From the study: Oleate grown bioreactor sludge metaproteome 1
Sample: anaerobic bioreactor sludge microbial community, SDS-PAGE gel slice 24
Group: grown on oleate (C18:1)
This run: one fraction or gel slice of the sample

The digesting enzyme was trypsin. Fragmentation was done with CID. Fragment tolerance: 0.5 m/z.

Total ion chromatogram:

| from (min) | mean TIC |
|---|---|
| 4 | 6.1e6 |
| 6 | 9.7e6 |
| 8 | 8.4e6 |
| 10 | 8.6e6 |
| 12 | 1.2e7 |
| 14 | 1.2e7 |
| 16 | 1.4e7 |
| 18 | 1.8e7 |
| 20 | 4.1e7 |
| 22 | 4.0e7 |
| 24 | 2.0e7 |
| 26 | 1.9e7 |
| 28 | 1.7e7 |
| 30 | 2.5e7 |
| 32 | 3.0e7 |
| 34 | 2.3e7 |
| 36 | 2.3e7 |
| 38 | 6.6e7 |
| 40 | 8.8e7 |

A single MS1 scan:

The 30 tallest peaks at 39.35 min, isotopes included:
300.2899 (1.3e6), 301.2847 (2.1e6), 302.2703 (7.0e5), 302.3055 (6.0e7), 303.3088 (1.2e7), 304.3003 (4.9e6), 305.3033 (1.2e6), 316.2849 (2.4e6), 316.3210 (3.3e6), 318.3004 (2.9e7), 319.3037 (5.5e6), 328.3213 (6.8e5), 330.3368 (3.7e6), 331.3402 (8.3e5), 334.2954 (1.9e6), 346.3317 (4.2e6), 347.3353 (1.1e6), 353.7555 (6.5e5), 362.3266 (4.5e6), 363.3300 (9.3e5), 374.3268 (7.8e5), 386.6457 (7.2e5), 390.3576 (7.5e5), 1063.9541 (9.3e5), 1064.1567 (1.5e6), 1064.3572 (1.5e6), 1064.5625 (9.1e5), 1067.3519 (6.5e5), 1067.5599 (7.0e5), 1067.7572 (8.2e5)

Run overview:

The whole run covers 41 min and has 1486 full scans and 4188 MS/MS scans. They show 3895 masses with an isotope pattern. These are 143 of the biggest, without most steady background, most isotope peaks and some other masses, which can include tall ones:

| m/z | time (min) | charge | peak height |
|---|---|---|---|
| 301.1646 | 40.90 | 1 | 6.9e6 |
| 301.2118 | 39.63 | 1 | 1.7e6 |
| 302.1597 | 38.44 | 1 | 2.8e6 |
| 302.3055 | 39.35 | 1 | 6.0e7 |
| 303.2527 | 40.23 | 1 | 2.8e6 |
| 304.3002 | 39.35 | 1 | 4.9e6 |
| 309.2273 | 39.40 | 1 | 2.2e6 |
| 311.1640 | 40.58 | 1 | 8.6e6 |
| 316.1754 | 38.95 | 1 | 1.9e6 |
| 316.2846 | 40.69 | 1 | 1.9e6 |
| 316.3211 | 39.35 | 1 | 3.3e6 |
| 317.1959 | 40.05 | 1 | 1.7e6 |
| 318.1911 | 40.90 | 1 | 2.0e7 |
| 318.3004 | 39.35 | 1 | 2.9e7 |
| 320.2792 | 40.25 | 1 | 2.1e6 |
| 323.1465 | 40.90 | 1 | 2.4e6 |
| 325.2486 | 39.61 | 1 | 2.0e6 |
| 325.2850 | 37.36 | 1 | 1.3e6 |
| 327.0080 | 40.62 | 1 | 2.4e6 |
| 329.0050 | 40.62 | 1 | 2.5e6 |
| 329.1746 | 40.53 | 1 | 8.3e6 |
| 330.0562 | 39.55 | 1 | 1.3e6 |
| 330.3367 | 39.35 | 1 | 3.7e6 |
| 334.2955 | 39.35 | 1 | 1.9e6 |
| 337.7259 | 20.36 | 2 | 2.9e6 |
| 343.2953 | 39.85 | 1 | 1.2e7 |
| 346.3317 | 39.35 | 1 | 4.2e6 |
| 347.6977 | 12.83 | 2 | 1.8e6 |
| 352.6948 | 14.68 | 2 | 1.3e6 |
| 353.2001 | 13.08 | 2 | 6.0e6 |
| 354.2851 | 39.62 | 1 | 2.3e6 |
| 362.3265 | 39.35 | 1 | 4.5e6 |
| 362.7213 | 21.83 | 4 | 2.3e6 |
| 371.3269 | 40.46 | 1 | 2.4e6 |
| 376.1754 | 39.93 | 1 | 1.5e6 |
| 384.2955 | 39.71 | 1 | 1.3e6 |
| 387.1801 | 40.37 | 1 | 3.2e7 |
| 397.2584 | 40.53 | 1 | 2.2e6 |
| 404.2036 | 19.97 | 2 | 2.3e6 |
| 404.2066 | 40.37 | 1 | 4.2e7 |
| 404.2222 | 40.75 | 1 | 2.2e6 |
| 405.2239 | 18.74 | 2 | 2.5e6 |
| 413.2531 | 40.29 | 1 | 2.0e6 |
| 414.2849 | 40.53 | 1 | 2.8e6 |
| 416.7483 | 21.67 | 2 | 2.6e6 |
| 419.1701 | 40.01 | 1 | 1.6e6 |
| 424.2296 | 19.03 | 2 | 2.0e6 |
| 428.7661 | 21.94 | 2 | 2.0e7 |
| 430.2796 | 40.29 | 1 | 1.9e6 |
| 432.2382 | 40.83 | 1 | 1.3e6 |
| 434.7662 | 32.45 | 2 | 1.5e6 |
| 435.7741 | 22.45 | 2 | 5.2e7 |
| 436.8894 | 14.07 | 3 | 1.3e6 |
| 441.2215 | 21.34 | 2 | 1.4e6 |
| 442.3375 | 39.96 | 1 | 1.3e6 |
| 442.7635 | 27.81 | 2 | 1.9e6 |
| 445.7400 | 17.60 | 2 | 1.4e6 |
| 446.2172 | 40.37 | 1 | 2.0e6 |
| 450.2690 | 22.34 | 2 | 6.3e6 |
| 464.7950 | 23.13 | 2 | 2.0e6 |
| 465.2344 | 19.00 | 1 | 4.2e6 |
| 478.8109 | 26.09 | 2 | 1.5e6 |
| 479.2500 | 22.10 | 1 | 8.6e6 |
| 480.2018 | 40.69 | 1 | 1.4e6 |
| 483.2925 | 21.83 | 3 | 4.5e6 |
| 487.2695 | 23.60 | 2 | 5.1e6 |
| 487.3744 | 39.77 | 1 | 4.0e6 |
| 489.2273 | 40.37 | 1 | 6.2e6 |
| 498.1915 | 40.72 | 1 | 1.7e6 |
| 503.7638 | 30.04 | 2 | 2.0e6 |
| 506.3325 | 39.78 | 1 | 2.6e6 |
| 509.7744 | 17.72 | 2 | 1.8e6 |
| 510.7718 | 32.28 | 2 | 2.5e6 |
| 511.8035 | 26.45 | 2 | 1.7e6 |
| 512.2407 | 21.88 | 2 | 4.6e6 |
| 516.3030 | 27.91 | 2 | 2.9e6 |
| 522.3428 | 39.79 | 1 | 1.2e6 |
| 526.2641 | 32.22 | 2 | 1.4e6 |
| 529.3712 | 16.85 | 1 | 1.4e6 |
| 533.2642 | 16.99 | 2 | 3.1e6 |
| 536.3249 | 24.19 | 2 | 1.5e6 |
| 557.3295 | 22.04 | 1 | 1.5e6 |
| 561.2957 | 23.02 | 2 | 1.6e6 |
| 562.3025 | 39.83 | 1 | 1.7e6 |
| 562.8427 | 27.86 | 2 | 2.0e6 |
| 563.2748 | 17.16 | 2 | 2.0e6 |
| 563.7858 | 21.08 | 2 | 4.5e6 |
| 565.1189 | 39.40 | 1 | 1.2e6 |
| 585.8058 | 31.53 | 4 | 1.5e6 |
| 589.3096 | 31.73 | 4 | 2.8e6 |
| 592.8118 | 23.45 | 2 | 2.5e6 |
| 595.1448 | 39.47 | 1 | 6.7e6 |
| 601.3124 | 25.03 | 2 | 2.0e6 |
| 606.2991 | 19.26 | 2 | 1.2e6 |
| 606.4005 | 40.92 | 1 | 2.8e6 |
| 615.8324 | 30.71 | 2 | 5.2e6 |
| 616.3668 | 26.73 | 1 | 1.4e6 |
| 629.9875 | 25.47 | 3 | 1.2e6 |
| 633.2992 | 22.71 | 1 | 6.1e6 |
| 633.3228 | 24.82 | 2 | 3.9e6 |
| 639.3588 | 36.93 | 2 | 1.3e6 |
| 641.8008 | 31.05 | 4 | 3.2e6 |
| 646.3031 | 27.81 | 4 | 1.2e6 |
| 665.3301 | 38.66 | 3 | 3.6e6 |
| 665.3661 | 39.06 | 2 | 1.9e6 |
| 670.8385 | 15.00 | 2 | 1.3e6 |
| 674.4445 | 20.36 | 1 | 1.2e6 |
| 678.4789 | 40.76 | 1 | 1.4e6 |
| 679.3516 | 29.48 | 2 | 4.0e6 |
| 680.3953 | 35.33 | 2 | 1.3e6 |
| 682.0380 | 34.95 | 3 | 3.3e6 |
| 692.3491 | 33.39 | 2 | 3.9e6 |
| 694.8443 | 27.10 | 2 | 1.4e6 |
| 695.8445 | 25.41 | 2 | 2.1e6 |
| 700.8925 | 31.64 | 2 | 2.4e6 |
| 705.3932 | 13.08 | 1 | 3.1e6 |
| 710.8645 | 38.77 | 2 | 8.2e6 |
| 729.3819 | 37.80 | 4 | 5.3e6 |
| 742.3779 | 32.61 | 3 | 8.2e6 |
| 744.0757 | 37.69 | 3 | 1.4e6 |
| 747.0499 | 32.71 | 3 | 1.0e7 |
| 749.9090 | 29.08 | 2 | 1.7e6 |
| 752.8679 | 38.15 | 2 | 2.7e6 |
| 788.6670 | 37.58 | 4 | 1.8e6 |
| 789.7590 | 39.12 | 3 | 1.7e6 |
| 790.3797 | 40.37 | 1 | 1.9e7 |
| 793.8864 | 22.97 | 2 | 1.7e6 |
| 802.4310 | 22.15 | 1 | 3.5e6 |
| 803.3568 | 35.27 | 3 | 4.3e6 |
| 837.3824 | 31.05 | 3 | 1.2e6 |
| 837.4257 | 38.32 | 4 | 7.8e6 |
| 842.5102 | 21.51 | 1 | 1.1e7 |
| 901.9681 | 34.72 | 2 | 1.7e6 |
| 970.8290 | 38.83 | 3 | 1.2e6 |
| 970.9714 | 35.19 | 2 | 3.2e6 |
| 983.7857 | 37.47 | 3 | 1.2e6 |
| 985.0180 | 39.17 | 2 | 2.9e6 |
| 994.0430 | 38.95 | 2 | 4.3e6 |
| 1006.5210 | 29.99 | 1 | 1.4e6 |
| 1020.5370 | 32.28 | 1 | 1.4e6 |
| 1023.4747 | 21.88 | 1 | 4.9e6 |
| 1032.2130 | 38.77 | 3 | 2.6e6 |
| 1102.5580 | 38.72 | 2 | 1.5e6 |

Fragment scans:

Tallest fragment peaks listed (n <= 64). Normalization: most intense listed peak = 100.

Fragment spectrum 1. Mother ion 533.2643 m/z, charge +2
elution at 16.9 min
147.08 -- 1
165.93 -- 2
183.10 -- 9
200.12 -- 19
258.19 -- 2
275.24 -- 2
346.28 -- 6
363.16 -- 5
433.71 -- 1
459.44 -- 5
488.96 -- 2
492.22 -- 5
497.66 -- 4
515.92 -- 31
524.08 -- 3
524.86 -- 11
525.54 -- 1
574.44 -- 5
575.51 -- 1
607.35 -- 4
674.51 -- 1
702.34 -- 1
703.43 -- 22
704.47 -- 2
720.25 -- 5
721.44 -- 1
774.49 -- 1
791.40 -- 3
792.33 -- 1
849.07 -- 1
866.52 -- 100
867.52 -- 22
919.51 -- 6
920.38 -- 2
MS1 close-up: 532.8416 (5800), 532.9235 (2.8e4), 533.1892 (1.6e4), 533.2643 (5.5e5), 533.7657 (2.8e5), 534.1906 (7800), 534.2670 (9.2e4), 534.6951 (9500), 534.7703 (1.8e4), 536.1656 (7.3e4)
Assignment: AQYEDIAQK
Estimated confidence: 0.99
Identified fragments:
147.08 -- 1 unassigned
165.93 -- 2 unassigned
183.10 -- 9 b2-NH3
200.12 -- 19 b2
258.19 -- 2 unassigned
275.24 -- 2 y2
346.28 -- 6 unassigned
363.16 -- 5 b3
433.71 -- 1 unassigned
459.44 -- 5 y4
488.96 -- 2 y8-H2O 2+
492.22 -- 5 b4
497.66 -- 4 y8 2+
515.92 -- 31 unassigned
524.08 -- 3 unassigned
524.86 -- 11 unassigned
525.54 -- 1 unassigned
574.44 -- 5 y5
575.51 -- 1 y5 iso1
607.35 -- 4 b5
674.51 -- 1 unassigned
702.34 -- 1 b6-H2O
703.43 -- 22 y6
704.47 -- 2 y6 iso1
720.25 -- 5 b6
721.44 -- 1 b6 iso1
774.49 -- 1 unassigned
791.40 -- 3 b7
792.33 -- 1 b7 iso1
849.07 -- 1 unassigned
866.52 -- 100 y7
867.52 -- 22 y7 iso1
919.51 -- 6 b8
920.38 -- 2 b8 iso1

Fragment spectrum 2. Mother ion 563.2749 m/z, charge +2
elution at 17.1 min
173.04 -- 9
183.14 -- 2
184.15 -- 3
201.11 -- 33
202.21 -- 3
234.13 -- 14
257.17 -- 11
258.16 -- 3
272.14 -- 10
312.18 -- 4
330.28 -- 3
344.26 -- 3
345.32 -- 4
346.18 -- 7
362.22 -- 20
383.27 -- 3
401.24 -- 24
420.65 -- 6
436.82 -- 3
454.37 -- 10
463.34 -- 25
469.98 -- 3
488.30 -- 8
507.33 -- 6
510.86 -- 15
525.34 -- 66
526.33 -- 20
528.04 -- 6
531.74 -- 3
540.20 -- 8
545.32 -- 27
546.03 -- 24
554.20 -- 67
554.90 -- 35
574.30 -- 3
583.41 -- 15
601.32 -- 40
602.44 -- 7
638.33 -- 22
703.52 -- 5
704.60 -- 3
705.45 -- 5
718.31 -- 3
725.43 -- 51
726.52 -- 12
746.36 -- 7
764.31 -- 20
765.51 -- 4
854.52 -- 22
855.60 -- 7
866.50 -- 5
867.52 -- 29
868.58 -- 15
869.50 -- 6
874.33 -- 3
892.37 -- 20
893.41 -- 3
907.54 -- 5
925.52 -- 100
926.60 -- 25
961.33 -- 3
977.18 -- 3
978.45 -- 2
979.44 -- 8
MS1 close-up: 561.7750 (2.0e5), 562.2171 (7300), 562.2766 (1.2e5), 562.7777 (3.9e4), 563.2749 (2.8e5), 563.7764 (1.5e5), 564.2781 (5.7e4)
Assignment: AEAESLYQSK
Estimated confidence: 0.99
Identified fragments:
173.04 -- 9 a2
183.14 -- 2 b2-H2O
184.15 -- 3 unassigned
201.11 -- 33 b2
202.21 -- 3 unassigned
234.13 -- 14 y2
257.17 -- 11 unassigned
258.16 -- 3 unassigned
272.14 -- 10 b3
312.18 -- 4 unassigned
330.28 -- 3 unassigned
344.26 -- 3 y3-H2O
345.32 -- 4 unassigned
346.18 -- 7 unassigned
362.22 -- 20 y3
383.27 -- 3 b4-H2O
401.24 -- 24 b4
420.65 -- 6 unassigned
436.82 -- 3 unassigned
454.37 -- 10 y8-H2O 2+
463.34 -- 25 y8 2+
469.98 -- 3 unassigned
488.30 -- 8 b5
507.33 -- 6 y4-H2O
510.86 -- 15 unassigned
525.34 -- 66 y4
526.33 -- 20 y4 iso1
528.04 -- 6 unassigned
531.74 -- 3 unassigned
540.20 -- 8 unassigned
545.32 -- 27 unassigned
546.03 -- 24 unassigned
554.20 -- 67 precursor-H2O 2+
554.90 -- 35 unassigned
574.30 -- 3 unassigned
583.41 -- 15 unassigned
601.32 -- 40 b6
602.44 -- 7 b6 iso1
638.33 -- 22 y5
703.52 -- 5 unassigned
704.60 -- 3 unassigned
705.45 -- 5 unassigned
718.31 -- 3 unassigned
725.43 -- 51 y6
726.52 -- 12 y6 iso1
746.36 -- 7 b7-H2O
764.31 -- 20 b7
765.51 -- 4 unassigned
854.52 -- 22 y7
855.60 -- 7 y7 iso1
866.50 -- 5 unassigned
867.52 -- 29 unassigned
868.58 -- 15 unassigned
869.50 -- 6 unassigned
874.33 -- 3 b8-H2O
892.37 -- 20 b8
893.41 -- 3 b8 iso1
907.54 -- 5 y8-H2O
925.52 -- 100 y8
926.60 -- 25 y8 iso1
961.33 -- 3 unassigned
977.18 -- 3 unassigned
978.45 -- 2 unassigned
979.44 -- 8 b9

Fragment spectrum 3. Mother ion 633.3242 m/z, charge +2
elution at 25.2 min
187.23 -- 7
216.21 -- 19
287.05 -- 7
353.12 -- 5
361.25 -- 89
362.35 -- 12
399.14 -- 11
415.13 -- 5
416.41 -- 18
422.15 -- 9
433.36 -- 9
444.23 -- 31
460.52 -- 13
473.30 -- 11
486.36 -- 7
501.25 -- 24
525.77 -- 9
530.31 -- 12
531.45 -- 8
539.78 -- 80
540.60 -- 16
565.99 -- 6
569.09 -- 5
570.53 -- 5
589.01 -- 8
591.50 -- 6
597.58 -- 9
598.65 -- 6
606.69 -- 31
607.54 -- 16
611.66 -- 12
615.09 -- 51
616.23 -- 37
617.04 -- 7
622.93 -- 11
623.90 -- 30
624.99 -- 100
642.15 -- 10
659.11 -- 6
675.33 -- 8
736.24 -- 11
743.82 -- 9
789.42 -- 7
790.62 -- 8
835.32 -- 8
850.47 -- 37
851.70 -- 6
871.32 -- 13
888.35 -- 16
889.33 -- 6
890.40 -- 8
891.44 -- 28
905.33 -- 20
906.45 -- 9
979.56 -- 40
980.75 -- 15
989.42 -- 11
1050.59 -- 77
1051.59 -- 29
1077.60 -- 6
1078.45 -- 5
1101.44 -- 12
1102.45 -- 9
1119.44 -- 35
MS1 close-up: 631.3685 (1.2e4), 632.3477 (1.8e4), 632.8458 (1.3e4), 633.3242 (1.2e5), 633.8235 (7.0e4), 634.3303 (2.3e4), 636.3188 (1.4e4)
Assignment: TNAENEFVTIK
Estimated confidence: 0.99
Identified fragments:
187.23 -- 7 unassigned
216.21 -- 19 b2
287.05 -- 7 b3
353.12 -- 5 unassigned
361.25 -- 89 y3
362.35 -- 12 y3 iso1
399.14 -- 11 b4-NH3
415.13 -- 5 unassigned
416.41 -- 18 b4
422.15 -- 9 unassigned
433.36 -- 9 unassigned
444.23 -- 31 unassigned
460.52 -- 13 y4
473.30 -- 11 unassigned
486.36 -- 7 unassigned
501.25 -- 24 unassigned
525.77 -- 9 y9 2+
530.31 -- 12 b5
531.45 -- 8 unassigned
539.78 -- 80 unassigned
540.60 -- 16 unassigned
565.99 -- 6 unassigned
569.09 -- 5 unassigned
570.53 -- 5 unassigned
589.01 -- 8 unassigned
591.50 -- 6 unassigned
597.58 -- 9 unassigned
598.65 -- 6 unassigned
606.69 -- 31 unassigned
607.54 -- 16 unassigned
611.66 -- 12 unassigned
615.09 -- 51 unassigned
616.23 -- 37 unassigned
617.04 -- 7 unassigned
622.93 -- 11 unassigned
623.90 -- 30 unassigned
624.99 -- 100 unassigned
642.15 -- 10 b6-NH3
659.11 -- 6 unassigned
675.33 -- 8 unassigned
736.24 -- 11 y6
743.82 -- 9 unassigned
789.42 -- 7 b7-NH3
790.62 -- 8 unassigned
835.32 -- 8 unassigned
850.47 -- 37 y7
851.70 -- 6 unassigned
871.32 -- 13 unassigned
888.35 -- 16 b8-NH3
889.33 -- 6 b8-NH3 iso1
890.40 -- 8 unassigned
891.44 -- 28 unassigned
905.33 -- 20 b8
906.45 -- 9 b8 iso1
979.56 -- 40 y8
980.75 -- 15 y8 iso1
989.42 -- 11 b9-NH3
1050.59 -- 77 y9
1051.59 -- 29 y9 iso1
1077.60 -- 6 unassigned
1078.45 -- 5 unassigned
1101.44 -- 12 b10-H2O
1102.45 -- 9 b10-H2O iso1
1119.44 -- 35 b10

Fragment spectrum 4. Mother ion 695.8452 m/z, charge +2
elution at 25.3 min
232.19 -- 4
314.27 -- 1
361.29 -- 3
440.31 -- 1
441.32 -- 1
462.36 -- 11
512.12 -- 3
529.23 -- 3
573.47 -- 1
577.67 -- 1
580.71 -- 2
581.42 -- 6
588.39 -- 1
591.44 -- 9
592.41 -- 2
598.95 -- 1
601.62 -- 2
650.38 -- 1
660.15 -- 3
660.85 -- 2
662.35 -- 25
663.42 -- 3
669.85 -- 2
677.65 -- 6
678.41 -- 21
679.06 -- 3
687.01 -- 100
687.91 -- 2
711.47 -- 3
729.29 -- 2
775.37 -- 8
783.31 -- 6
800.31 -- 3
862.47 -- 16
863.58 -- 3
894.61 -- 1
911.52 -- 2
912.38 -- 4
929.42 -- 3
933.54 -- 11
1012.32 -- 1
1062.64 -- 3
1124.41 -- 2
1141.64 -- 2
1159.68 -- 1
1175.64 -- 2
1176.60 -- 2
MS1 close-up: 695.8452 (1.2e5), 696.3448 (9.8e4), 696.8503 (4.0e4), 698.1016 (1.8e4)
Assignment: QSLEASLAETEGR
Estimated confidence: 0.99
Identified fragments:
232.19 -- 4 y2
314.27 -- 1 unassigned
361.29 -- 3 y3
440.31 -- 1 unassigned
441.32 -- 1 unassigned
462.36 -- 11 y4
512.12 -- 3 b5-NH3
529.23 -- 3 b5
573.47 -- 1 unassigned
577.67 -- 1 unassigned
580.71 -- 2 unassigned
581.42 -- 6 unassigned
588.39 -- 1 unassigned
591.44 -- 9 y5
592.41 -- 2 y5 iso1
598.95 -- 1 unassigned
601.62 -- 2 unassigned
650.38 -- 1 unassigned
660.15 -- 3 unassigned
660.85 -- 2 unassigned
662.35 -- 25 y6
663.42 -- 3 y6 iso1
669.85 -- 2 unassigned
677.65 -- 6 unassigned
678.41 -- 21 unassigned
679.06 -- 3 unassigned
687.01 -- 100 precursor-H2O 2+
687.91 -- 2 unassigned
711.47 -- 3 b7-H2O
729.29 -- 2 b7
775.37 -- 8 y7
783.31 -- 6 b8-NH3
800.31 -- 3 b8
862.47 -- 16 y8
863.58 -- 3 y8 iso1
894.61 -- 1 unassigned
911.52 -- 2 b9-H2O
912.38 -- 4 b9-NH3
929.42 -- 3 b9
933.54 -- 11 y9
1012.32 -- 1 unassigned
1062.64 -- 3 y10
1124.41 -- 2 unassigned
1141.64 -- 2 b11-H2O
1159.68 -- 1 unassigned
1175.64 -- 2 unassigned
1176.60 -- 2 unassigned

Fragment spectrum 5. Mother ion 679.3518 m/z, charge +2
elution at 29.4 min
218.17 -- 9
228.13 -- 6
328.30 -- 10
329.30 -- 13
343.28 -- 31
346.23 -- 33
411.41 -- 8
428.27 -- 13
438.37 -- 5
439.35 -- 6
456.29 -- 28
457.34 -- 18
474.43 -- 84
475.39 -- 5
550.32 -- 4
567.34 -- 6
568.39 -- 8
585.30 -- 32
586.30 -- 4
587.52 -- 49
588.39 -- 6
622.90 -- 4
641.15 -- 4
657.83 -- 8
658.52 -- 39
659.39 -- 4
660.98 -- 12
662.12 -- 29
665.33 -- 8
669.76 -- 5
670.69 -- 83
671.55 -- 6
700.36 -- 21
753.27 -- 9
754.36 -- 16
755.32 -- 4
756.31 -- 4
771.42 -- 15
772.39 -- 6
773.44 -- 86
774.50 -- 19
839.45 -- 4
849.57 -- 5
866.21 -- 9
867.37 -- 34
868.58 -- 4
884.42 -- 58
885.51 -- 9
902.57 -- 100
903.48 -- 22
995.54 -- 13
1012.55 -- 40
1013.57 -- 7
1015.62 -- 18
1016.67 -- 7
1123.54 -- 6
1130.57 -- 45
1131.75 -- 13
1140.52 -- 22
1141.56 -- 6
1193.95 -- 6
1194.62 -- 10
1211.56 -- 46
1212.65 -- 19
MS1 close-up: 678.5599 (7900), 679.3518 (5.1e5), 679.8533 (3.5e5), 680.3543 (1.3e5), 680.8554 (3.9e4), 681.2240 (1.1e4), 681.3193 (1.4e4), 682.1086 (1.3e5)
Assignment: LNDLEDALQQAK
Estimated confidence: 0.99
Identified fragments:
218.17 -- 9 y2
228.13 -- 6 b2
328.30 -- 10 y3-H2O
329.30 -- 13 y3-NH3
343.28 -- 31 b3
346.23 -- 33 y3
411.41 -- 8 unassigned
428.27 -- 13 a4
438.37 -- 5 b4-H2O
439.35 -- 6 b4-NH3
456.29 -- 28 b4
457.34 -- 18 unassigned
474.43 -- 84 y4
475.39 -- 5 y4 iso1
550.32 -- 4 unassigned
567.34 -- 6 b5-H2O
568.39 -- 8 b5-NH3
585.30 -- 32 b5
586.30 -- 4 b5 iso1
587.52 -- 49 y5
588.39 -- 6 y5 iso1
622.90 -- 4 y11 2+
641.15 -- 4 unassigned
657.83 -- 8 unassigned
658.52 -- 39 y6
659.39 -- 4 y6 iso1
660.98 -- 12 unassigned
662.12 -- 29 unassigned
665.33 -- 8 unassigned
669.76 -- 5 unassigned
670.69 -- 83 precursor-H2O 2+
671.55 -- 6 unassigned
700.36 -- 21 b6
753.27 -- 9 unassigned
754.36 -- 16 b7-NH3
755.32 -- 4 b7-NH3 iso1
756.31 -- 4 unassigned
771.42 -- 15 b7
772.39 -- 6 b7 iso1
773.44 -- 86 y7
774.50 -- 19 y7 iso1
839.45 -- 4 unassigned
849.57 -- 5 unassigned
866.21 -- 9 unassigned
867.37 -- 34 unassigned
868.58 -- 4 unassigned
884.42 -- 58 b8
885.51 -- 9 unassigned
902.57 -- 100 y8
903.48 -- 22 y8 iso1
995.54 -- 13 b9-NH3
1012.55 -- 40 b9
1013.57 -- 7 b9 iso1
1015.62 -- 18 y9
1016.67 -- 7 y9 iso1
1123.54 -- 6 b10-NH3
1130.57 -- 45 y10
1131.75 -- 13 y10 iso1
1140.52 -- 22 b10
1141.56 -- 6 b10 iso1
1193.95 -- 6 unassigned
1194.62 -- 10 b11-NH3
1211.56 -- 46 b11
1212.65 -- 19 b11 iso1

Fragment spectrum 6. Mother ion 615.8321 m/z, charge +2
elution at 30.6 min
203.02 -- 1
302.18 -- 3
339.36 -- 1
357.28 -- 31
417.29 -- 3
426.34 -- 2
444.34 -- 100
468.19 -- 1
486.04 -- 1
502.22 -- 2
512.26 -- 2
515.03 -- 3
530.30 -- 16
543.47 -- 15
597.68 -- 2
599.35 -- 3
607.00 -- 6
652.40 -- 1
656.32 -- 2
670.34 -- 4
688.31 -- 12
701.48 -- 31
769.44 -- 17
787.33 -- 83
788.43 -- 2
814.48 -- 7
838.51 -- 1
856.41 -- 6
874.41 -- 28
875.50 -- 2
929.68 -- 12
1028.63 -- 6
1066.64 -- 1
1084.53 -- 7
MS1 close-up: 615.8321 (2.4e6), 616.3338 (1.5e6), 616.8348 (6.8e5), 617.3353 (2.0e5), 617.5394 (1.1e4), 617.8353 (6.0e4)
Assignment: SDVDLSAVSPLK
Estimated confidence: 0.99
Identified fragments:
203.02 -- 1 unassigned
302.18 -- 3 b3
339.36 -- 1 unassigned
357.28 -- 31 y3
417.29 -- 3 b4
426.34 -- 2 y4-H2O
444.34 -- 100 y4
468.19 -- 1 unassigned
486.04 -- 1 unassigned
502.22 -- 2 unassigned
512.26 -- 2 b5-H2O
515.03 -- 3 y10 2+
530.30 -- 16 b5
543.47 -- 15 y5
597.68 -- 2 unassigned
599.35 -- 3 b6-H2O
607.00 -- 6 precursor-H2O 2+
652.40 -- 1 unassigned
656.32 -- 2 unassigned
670.34 -- 4 b7-H2O
688.31 -- 12 b7
701.48 -- 31 y7
769.44 -- 17 b8-H2O
787.33 -- 83 b8
788.43 -- 2 b8 iso1
814.48 -- 7 y8
838.51 -- 1 unassigned
856.41 -- 6 b9-H2O
874.41 -- 28 b9
875.50 -- 2 b9 iso1
929.68 -- 12 y9
1028.63 -- 6 y10
1066.64 -- 1 unassigned
1084.53 -- 7 b11

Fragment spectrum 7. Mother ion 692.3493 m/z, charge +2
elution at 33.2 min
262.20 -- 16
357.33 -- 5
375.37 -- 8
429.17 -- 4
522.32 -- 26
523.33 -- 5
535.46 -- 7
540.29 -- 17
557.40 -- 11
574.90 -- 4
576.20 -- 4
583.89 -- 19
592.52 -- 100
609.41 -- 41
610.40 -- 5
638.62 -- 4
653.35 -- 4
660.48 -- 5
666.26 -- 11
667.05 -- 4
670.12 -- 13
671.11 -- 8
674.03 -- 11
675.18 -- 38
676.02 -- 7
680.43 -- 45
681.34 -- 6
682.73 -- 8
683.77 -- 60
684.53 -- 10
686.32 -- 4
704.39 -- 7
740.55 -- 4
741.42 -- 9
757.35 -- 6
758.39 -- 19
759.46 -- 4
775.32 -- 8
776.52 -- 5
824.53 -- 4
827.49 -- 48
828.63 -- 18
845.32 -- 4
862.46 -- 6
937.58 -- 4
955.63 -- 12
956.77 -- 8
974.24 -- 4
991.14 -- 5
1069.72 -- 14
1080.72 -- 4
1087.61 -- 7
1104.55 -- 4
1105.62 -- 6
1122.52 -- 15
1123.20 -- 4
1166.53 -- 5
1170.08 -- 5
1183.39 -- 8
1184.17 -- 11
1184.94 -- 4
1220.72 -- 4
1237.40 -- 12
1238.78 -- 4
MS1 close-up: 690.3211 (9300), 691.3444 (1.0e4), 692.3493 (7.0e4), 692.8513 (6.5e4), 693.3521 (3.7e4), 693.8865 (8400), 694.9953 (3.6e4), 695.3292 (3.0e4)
Assignment: SLNNQFASFIDK
Estimated confidence: 0.99
Identified fragments:
262.20 -- 16 y2
357.33 -- 5 y3-H2O
375.37 -- 8 y3
429.17 -- 4 b4
522.32 -- 26 y4
523.33 -- 5 y4 iso1
535.46 -- 7 y9 2+
540.29 -- 17 b5-NH3
557.40 -- 11 b5
574.90 -- 4 unassigned
576.20 -- 4 unassigned
583.89 -- 19 unassigned
592.52 -- 100 y10 2+
609.41 -- 41 y5
610.40 -- 5 y5 iso1
638.62 -- 4 unassigned
653.35 -- 4 unassigned
660.48 -- 5 unassigned
666.26 -- 11 unassigned
667.05 -- 4 unassigned
670.12 -- 13 unassigned
671.11 -- 8 unassigned
674.03 -- 11 unassigned
675.18 -- 38 unassigned
676.02 -- 7 unassigned
680.43 -- 45 y6
681.34 -- 6 y6 iso1
682.73 -- 8 unassigned
683.77 -- 60 precursor-H2O 2+
684.53 -- 10 unassigned
686.32 -- 4 b6-H2O
704.39 -- 7 b6
740.55 -- 4 unassigned
741.42 -- 9 unassigned
757.35 -- 6 b7-H2O
758.39 -- 19 b7-NH3
759.46 -- 4 b7-NH3 iso1
775.32 -- 8 b7
776.52 -- 5 b7 iso1
824.53 -- 4 unassigned
827.49 -- 48 y7
828.63 -- 18 y7 iso1
845.32 -- 4 b8-NH3
862.46 -- 6 b8
937.58 -- 4 y8-H2O
955.63 -- 12 y8
956.77 -- 8 y8 iso1
974.24 -- 4 unassigned
991.14 -- 5 unassigned
1069.72 -- 14 y9
1080.72 -- 4 unassigned
1087.61 -- 7 unassigned
1104.55 -- 4 b10-H2O
1105.62 -- 6 b10-NH3
1122.52 -- 15 b10
1123.20 -- 4 unassigned
1166.53 -- 5 y10-NH3
1170.08 -- 5 unassigned
1183.39 -- 8 unassigned
1184.17 -- 11 unassigned
1184.94 -- 4 unassigned
1220.72 -- 4 b11-NH3
1237.40 -- 12 b11
1238.78 -- 4 unassigned

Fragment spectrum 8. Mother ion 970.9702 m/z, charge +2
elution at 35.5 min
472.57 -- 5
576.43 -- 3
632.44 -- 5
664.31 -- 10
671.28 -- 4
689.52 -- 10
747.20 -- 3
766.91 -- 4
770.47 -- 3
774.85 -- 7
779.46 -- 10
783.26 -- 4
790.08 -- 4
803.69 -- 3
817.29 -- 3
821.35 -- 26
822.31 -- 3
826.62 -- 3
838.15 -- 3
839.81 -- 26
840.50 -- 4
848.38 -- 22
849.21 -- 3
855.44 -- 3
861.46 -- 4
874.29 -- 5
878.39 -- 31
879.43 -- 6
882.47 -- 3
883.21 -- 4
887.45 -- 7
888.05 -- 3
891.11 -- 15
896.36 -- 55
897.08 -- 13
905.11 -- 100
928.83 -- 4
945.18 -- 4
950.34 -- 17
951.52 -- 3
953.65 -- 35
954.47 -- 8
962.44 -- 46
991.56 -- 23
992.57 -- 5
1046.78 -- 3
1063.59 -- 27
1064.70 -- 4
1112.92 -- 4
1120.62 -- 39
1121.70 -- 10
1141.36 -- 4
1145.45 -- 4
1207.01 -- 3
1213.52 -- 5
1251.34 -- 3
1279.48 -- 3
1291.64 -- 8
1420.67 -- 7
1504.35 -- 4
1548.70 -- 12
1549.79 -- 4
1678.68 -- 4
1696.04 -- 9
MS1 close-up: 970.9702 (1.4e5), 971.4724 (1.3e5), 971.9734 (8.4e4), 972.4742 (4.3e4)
Assignment: LGEHNIDVLEGNEQFIN
Estimated confidence: 0.99
Identified fragments:
472.57 -- 5 unassigned
576.43 -- 3 unassigned
632.44 -- 5 unassigned
664.31 -- 10 b6
671.28 -- 4 unassigned
689.52 -- 10 unassigned
747.20 -- 3 unassigned
766.91 -- 4 unassigned
770.47 -- 3 unassigned
774.85 -- 7 unassigned
779.46 -- 10 b7
783.26 -- 4 unassigned
790.08 -- 4 unassigned
803.69 -- 3 unassigned
817.29 -- 3 unassigned
821.35 -- 26 y7
822.31 -- 3 y7 iso1
826.62 -- 3 unassigned
838.15 -- 3 unassigned
839.81 -- 26 unassigned
840.50 -- 4 unassigned
848.38 -- 22 b15 2+
849.21 -- 3 unassigned
855.44 -- 3 unassigned
861.46 -- 4 b8-NH3
874.29 -- 5 unassigned
878.39 -- 31 b8
879.43 -- 6 b8 iso1
882.47 -- 3 unassigned
883.21 -- 4 unassigned
887.45 -- 7 unassigned
888.05 -- 3 unassigned
891.11 -- 15 unassigned
896.36 -- 55 unassigned
897.08 -- 13 unassigned
905.11 -- 100 b16 2+
928.83 -- 4 unassigned
945.18 -- 4 unassigned
950.34 -- 17 y8
951.52 -- 3 y8 iso1
953.65 -- 35 unassigned
954.47 -- 8 unassigned
962.44 -- 46 precursor-H2O 2+
991.56 -- 23 b9
992.57 -- 5 b9 iso1
1046.78 -- 3 unassigned
1063.59 -- 27 y9
1064.70 -- 4 y9 iso1
1112.92 -- 4 unassigned
1120.62 -- 39 b10
1121.70 -- 10 b10 iso1
1141.36 -- 4 unassigned
1145.45 -- 4 y10-NH3
1207.01 -- 3 unassigned
1213.52 -- 5 unassigned
1251.34 -- 3 unassigned
1279.48 -- 3 unassigned
1291.64 -- 8 b12
1420.67 -- 7 b13
1504.35 -- 4 unassigned
1548.70 -- 12 b14
1549.79 -- 4 b14 iso1
1678.68 -- 4 b15-NH3
1696.04 -- 9 unassigned

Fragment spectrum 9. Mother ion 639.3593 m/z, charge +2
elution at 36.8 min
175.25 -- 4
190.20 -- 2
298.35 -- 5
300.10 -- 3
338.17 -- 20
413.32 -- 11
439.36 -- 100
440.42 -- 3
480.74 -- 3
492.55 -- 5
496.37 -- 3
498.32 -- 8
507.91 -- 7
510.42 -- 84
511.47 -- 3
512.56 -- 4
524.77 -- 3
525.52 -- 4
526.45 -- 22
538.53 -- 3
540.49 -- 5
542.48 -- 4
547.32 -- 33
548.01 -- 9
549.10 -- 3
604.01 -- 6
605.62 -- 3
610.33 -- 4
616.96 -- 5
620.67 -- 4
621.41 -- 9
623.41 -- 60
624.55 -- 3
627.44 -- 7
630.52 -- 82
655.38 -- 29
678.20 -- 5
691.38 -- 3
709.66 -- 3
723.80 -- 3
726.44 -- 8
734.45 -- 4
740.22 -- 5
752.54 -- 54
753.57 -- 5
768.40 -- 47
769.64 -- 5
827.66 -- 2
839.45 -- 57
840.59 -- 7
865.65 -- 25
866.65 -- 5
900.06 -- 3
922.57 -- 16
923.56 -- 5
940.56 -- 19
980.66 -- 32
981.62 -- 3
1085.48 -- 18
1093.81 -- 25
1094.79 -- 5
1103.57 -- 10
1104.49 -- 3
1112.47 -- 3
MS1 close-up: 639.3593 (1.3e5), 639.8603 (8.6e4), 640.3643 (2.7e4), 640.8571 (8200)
Assignment: LALDLEIATYR
Estimated confidence: 0.70
Other candidates: LALDIEIATYR, probability 0.25
The sequence fits with Ile and with Leu.
Identified fragments (top candidate):
175.25 -- 4 y1
190.20 -- 2 unassigned
298.35 -- 5 b3
300.10 -- 3 unassigned
338.17 -- 20 y2
413.32 -- 11 b4
439.36 -- 100 y3
440.42 -- 3 y3 iso1
480.74 -- 3 unassigned
492.55 -- 5 unassigned
496.37 -- 3 unassigned
498.32 -- 8 a5
507.91 -- 7 unassigned
510.42 -- 84 y4
511.47 -- 3 y4 iso1
512.56 -- 4 unassigned
524.77 -- 3 unassigned
525.52 -- 4 unassigned
526.45 -- 22 b5
538.53 -- 3 unassigned
540.49 -- 5 unassigned
542.48 -- 4 unassigned
547.32 -- 33 y9 2+
548.01 -- 9 unassigned
549.10 -- 3 unassigned
604.01 -- 6 unassigned
605.62 -- 3 unassigned
610.33 -- 4 unassigned
616.96 -- 5 unassigned
620.67 -- 4 unassigned
621.41 -- 9 unassigned
623.41 -- 60 y5
624.55 -- 3 y5 iso1
627.44 -- 7 a6
630.52 -- 82 precursor-H2O 2+
655.38 -- 29 b6
678.20 -- 5 unassigned
691.38 -- 3 unassigned
709.66 -- 3 unassigned
723.80 -- 3 unassigned
726.44 -- 8 unassigned
734.45 -- 4 y6-H2O
740.22 -- 5 unassigned
752.54 -- 54 y6
753.57 -- 5 y6 iso1
768.40 -- 47 b7
769.64 -- 5 unassigned
827.66 -- 2 unassigned
839.45 -- 57 b8
840.59 -- 7 b8 iso1
865.65 -- 25 y7
866.65 -- 5 y7 iso1
900.06 -- 3 unassigned
922.57 -- 16 b9-H2O
923.56 -- 5 b9-H2O iso1
940.56 -- 19 b9
980.66 -- 32 y8
981.62 -- 3 y8 iso1
1085.48 -- 18 b10-H2O
1093.81 -- 25 y9
1094.79 -- 5 y9 iso1
1103.57 -- 10 b10
1104.49 -- 3 b10 iso1
1112.47 -- 3 unassigned

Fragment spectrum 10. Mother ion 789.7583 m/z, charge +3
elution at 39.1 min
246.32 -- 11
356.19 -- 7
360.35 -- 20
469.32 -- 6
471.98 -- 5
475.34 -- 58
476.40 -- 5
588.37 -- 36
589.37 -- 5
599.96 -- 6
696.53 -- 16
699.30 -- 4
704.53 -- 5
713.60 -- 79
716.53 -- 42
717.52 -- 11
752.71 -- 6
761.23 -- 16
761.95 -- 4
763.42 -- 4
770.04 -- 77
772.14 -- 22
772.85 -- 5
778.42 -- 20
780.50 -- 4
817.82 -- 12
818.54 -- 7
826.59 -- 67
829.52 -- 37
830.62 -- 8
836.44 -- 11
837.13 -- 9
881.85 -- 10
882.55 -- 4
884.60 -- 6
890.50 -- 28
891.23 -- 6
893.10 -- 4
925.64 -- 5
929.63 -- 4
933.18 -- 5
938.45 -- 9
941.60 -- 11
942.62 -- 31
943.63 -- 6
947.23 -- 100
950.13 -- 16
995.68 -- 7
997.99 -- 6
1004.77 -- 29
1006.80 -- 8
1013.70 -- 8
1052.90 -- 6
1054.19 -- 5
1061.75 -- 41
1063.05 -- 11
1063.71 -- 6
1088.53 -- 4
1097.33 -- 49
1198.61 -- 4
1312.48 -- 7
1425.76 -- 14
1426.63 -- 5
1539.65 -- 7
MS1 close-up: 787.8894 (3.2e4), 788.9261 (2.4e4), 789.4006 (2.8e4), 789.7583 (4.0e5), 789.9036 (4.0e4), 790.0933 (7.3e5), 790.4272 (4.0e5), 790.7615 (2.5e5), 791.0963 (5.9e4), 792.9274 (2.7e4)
Assignment: NQILNLTTDNANILLQIDNAR
Estimated confidence: 0.99
Identified fragments:
246.32 -- 11 y2
356.19 -- 7 b3
360.35 -- 20 y3
469.32 -- 6 b4
471.98 -- 5 y8 2+
475.34 -- 58 y4
476.40 -- 5 y4 iso1
588.37 -- 36 y5
589.37 -- 5 y5 iso1
599.96 -- 6 b11 2+
696.53 -- 16 b6
699.30 -- 4 unassigned
704.53 -- 5 b13-H2O 2+
713.60 -- 79 b13 2+
716.53 -- 42 y6
717.52 -- 11 y6 iso1
752.71 -- 6 unassigned
761.23 -- 16 b14-H2O 2+
761.95 -- 4 unassigned
763.42 -- 4 unassigned
770.04 -- 77 b14 2+
772.14 -- 22 unassigned
772.85 -- 5 unassigned
778.42 -- 20 unassigned
780.50 -- 4 b7-NH3
817.82 -- 12 b15-H2O 2+
818.54 -- 7 unassigned
826.59 -- 67 b15 2+
829.52 -- 37 y7
830.62 -- 8 y7 iso1
836.44 -- 11 y15 2+
837.13 -- 9 unassigned
881.85 -- 10 b16-H2O 2+
882.55 -- 4 unassigned
884.60 -- 6 unassigned
890.50 -- 28 b16 2+
891.23 -- 6 unassigned
893.10 -- 4 y16 2+
925.64 -- 5 y8-NH3
929.63 -- 4 unassigned
933.18 -- 5 unassigned
938.45 -- 9 unassigned
941.60 -- 11 unassigned
942.62 -- 31 y8
943.63 -- 6 y8 iso1
947.23 -- 100 b17 2+
950.13 -- 16 y17 2+
995.68 -- 7 unassigned
997.99 -- 6 unassigned
1004.77 -- 29 b18 2+
1006.80 -- 8 y18 2+
1013.70 -- 8 b9
1052.90 -- 6 b19-H2O 2+
1054.19 -- 5 y19-H2O 2+
1061.75 -- 41 b19 2+
1063.05 -- 11 y19 2+
1063.71 -- 6 unassigned
1088.53 -- 4 unassigned
1097.33 -- 49 b20 2+
1198.61 -- 4 b11
1312.48 -- 7 unassigned
1425.76 -- 14 b13
1426.63 -- 5 b13 iso1
1539.65 -- 7 unassigned

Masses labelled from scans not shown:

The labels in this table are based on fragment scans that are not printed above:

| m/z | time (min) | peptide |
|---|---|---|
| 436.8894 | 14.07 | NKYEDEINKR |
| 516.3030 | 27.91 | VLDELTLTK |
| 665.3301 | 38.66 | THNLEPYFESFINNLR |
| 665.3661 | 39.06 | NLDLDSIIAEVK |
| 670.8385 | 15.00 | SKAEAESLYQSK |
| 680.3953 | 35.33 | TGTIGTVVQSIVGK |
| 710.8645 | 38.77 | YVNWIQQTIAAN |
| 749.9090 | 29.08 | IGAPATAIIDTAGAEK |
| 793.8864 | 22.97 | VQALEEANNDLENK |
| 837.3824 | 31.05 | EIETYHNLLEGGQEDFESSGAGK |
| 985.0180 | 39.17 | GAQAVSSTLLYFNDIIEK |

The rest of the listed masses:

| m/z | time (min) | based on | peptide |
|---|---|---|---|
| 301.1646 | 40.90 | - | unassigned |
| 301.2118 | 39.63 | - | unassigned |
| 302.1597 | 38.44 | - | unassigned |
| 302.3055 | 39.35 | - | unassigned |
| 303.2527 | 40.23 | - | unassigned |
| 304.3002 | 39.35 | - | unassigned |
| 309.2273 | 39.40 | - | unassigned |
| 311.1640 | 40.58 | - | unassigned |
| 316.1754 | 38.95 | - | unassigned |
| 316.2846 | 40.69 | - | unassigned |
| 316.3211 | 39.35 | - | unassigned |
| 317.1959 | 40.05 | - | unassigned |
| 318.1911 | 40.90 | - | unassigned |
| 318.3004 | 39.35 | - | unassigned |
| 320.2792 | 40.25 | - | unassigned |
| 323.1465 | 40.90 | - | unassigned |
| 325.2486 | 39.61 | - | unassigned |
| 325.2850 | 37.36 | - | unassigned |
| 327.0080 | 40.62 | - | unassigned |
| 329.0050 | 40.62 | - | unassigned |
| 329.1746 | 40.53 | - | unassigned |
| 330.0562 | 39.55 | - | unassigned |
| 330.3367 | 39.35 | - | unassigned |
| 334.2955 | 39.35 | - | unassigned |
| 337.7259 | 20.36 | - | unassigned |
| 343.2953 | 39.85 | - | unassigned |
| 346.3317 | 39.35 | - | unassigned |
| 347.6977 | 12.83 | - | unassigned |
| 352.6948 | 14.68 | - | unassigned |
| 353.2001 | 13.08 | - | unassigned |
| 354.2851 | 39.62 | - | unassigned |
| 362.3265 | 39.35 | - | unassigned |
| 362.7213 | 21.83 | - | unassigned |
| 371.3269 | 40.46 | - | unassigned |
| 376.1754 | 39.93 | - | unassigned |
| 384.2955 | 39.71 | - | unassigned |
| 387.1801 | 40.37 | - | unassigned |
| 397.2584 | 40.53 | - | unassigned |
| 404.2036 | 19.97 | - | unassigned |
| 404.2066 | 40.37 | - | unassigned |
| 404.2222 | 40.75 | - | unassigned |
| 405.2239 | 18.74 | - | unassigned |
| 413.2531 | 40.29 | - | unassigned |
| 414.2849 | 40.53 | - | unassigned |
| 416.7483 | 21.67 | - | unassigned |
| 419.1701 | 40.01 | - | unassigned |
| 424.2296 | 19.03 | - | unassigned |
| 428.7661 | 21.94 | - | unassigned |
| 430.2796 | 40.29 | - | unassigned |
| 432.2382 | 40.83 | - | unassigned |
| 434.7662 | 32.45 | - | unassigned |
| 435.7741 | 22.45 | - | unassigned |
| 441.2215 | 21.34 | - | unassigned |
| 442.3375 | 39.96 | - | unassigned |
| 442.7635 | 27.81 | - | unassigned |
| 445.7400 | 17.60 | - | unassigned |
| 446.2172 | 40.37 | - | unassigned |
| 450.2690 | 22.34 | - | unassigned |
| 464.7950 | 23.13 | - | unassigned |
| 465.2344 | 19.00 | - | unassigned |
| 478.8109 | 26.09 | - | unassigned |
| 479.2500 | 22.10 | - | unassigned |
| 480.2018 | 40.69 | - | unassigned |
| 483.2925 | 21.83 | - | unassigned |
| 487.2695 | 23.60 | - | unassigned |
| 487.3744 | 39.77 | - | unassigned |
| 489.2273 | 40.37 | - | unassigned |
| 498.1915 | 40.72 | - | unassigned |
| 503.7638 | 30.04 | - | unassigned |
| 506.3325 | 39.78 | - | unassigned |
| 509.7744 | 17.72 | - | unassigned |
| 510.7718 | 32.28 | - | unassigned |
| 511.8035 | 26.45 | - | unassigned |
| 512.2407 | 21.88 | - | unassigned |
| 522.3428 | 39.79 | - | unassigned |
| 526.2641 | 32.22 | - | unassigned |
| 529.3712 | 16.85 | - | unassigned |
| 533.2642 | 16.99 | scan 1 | AQYEDIAQK |
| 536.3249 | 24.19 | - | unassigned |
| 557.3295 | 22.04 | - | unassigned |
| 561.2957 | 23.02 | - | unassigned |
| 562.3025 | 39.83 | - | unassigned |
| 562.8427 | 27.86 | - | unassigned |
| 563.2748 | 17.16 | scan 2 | AEAESLYQSK |
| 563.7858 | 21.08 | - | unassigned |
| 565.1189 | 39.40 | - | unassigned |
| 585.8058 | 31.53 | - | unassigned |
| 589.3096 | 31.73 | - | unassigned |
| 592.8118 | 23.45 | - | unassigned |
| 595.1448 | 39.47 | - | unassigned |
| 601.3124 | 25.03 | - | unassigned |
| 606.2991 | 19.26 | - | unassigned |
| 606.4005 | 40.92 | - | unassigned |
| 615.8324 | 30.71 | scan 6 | SDVDLSAVSPLK |
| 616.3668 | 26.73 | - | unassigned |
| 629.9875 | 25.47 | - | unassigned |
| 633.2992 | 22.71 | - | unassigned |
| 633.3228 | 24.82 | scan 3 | TNAENEFVTIK |
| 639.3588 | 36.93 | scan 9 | LALDLEIATYR (I or L uncertain) |
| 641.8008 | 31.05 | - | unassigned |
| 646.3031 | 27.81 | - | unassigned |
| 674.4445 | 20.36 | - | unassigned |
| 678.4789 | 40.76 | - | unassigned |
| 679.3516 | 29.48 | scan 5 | LNDLEDALQQAK |
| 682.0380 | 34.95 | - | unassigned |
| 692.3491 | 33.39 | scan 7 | SLNNQFASFIDK |
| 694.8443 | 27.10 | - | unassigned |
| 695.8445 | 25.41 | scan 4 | QSLEASLAETEGR |
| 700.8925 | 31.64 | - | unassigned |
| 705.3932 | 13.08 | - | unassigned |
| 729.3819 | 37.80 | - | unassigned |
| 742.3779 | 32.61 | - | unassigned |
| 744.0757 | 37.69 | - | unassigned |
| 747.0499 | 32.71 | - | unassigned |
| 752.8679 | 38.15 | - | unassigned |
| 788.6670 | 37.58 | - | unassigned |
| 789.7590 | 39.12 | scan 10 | NQILNLTTDNANILLQIDNAR |
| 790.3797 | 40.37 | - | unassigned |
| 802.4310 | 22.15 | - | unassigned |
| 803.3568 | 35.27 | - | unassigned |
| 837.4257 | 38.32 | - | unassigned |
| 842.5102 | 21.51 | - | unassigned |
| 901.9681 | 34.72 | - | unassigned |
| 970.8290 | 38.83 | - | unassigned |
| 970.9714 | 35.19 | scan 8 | LGEHNIDVLEGNEQFIN |
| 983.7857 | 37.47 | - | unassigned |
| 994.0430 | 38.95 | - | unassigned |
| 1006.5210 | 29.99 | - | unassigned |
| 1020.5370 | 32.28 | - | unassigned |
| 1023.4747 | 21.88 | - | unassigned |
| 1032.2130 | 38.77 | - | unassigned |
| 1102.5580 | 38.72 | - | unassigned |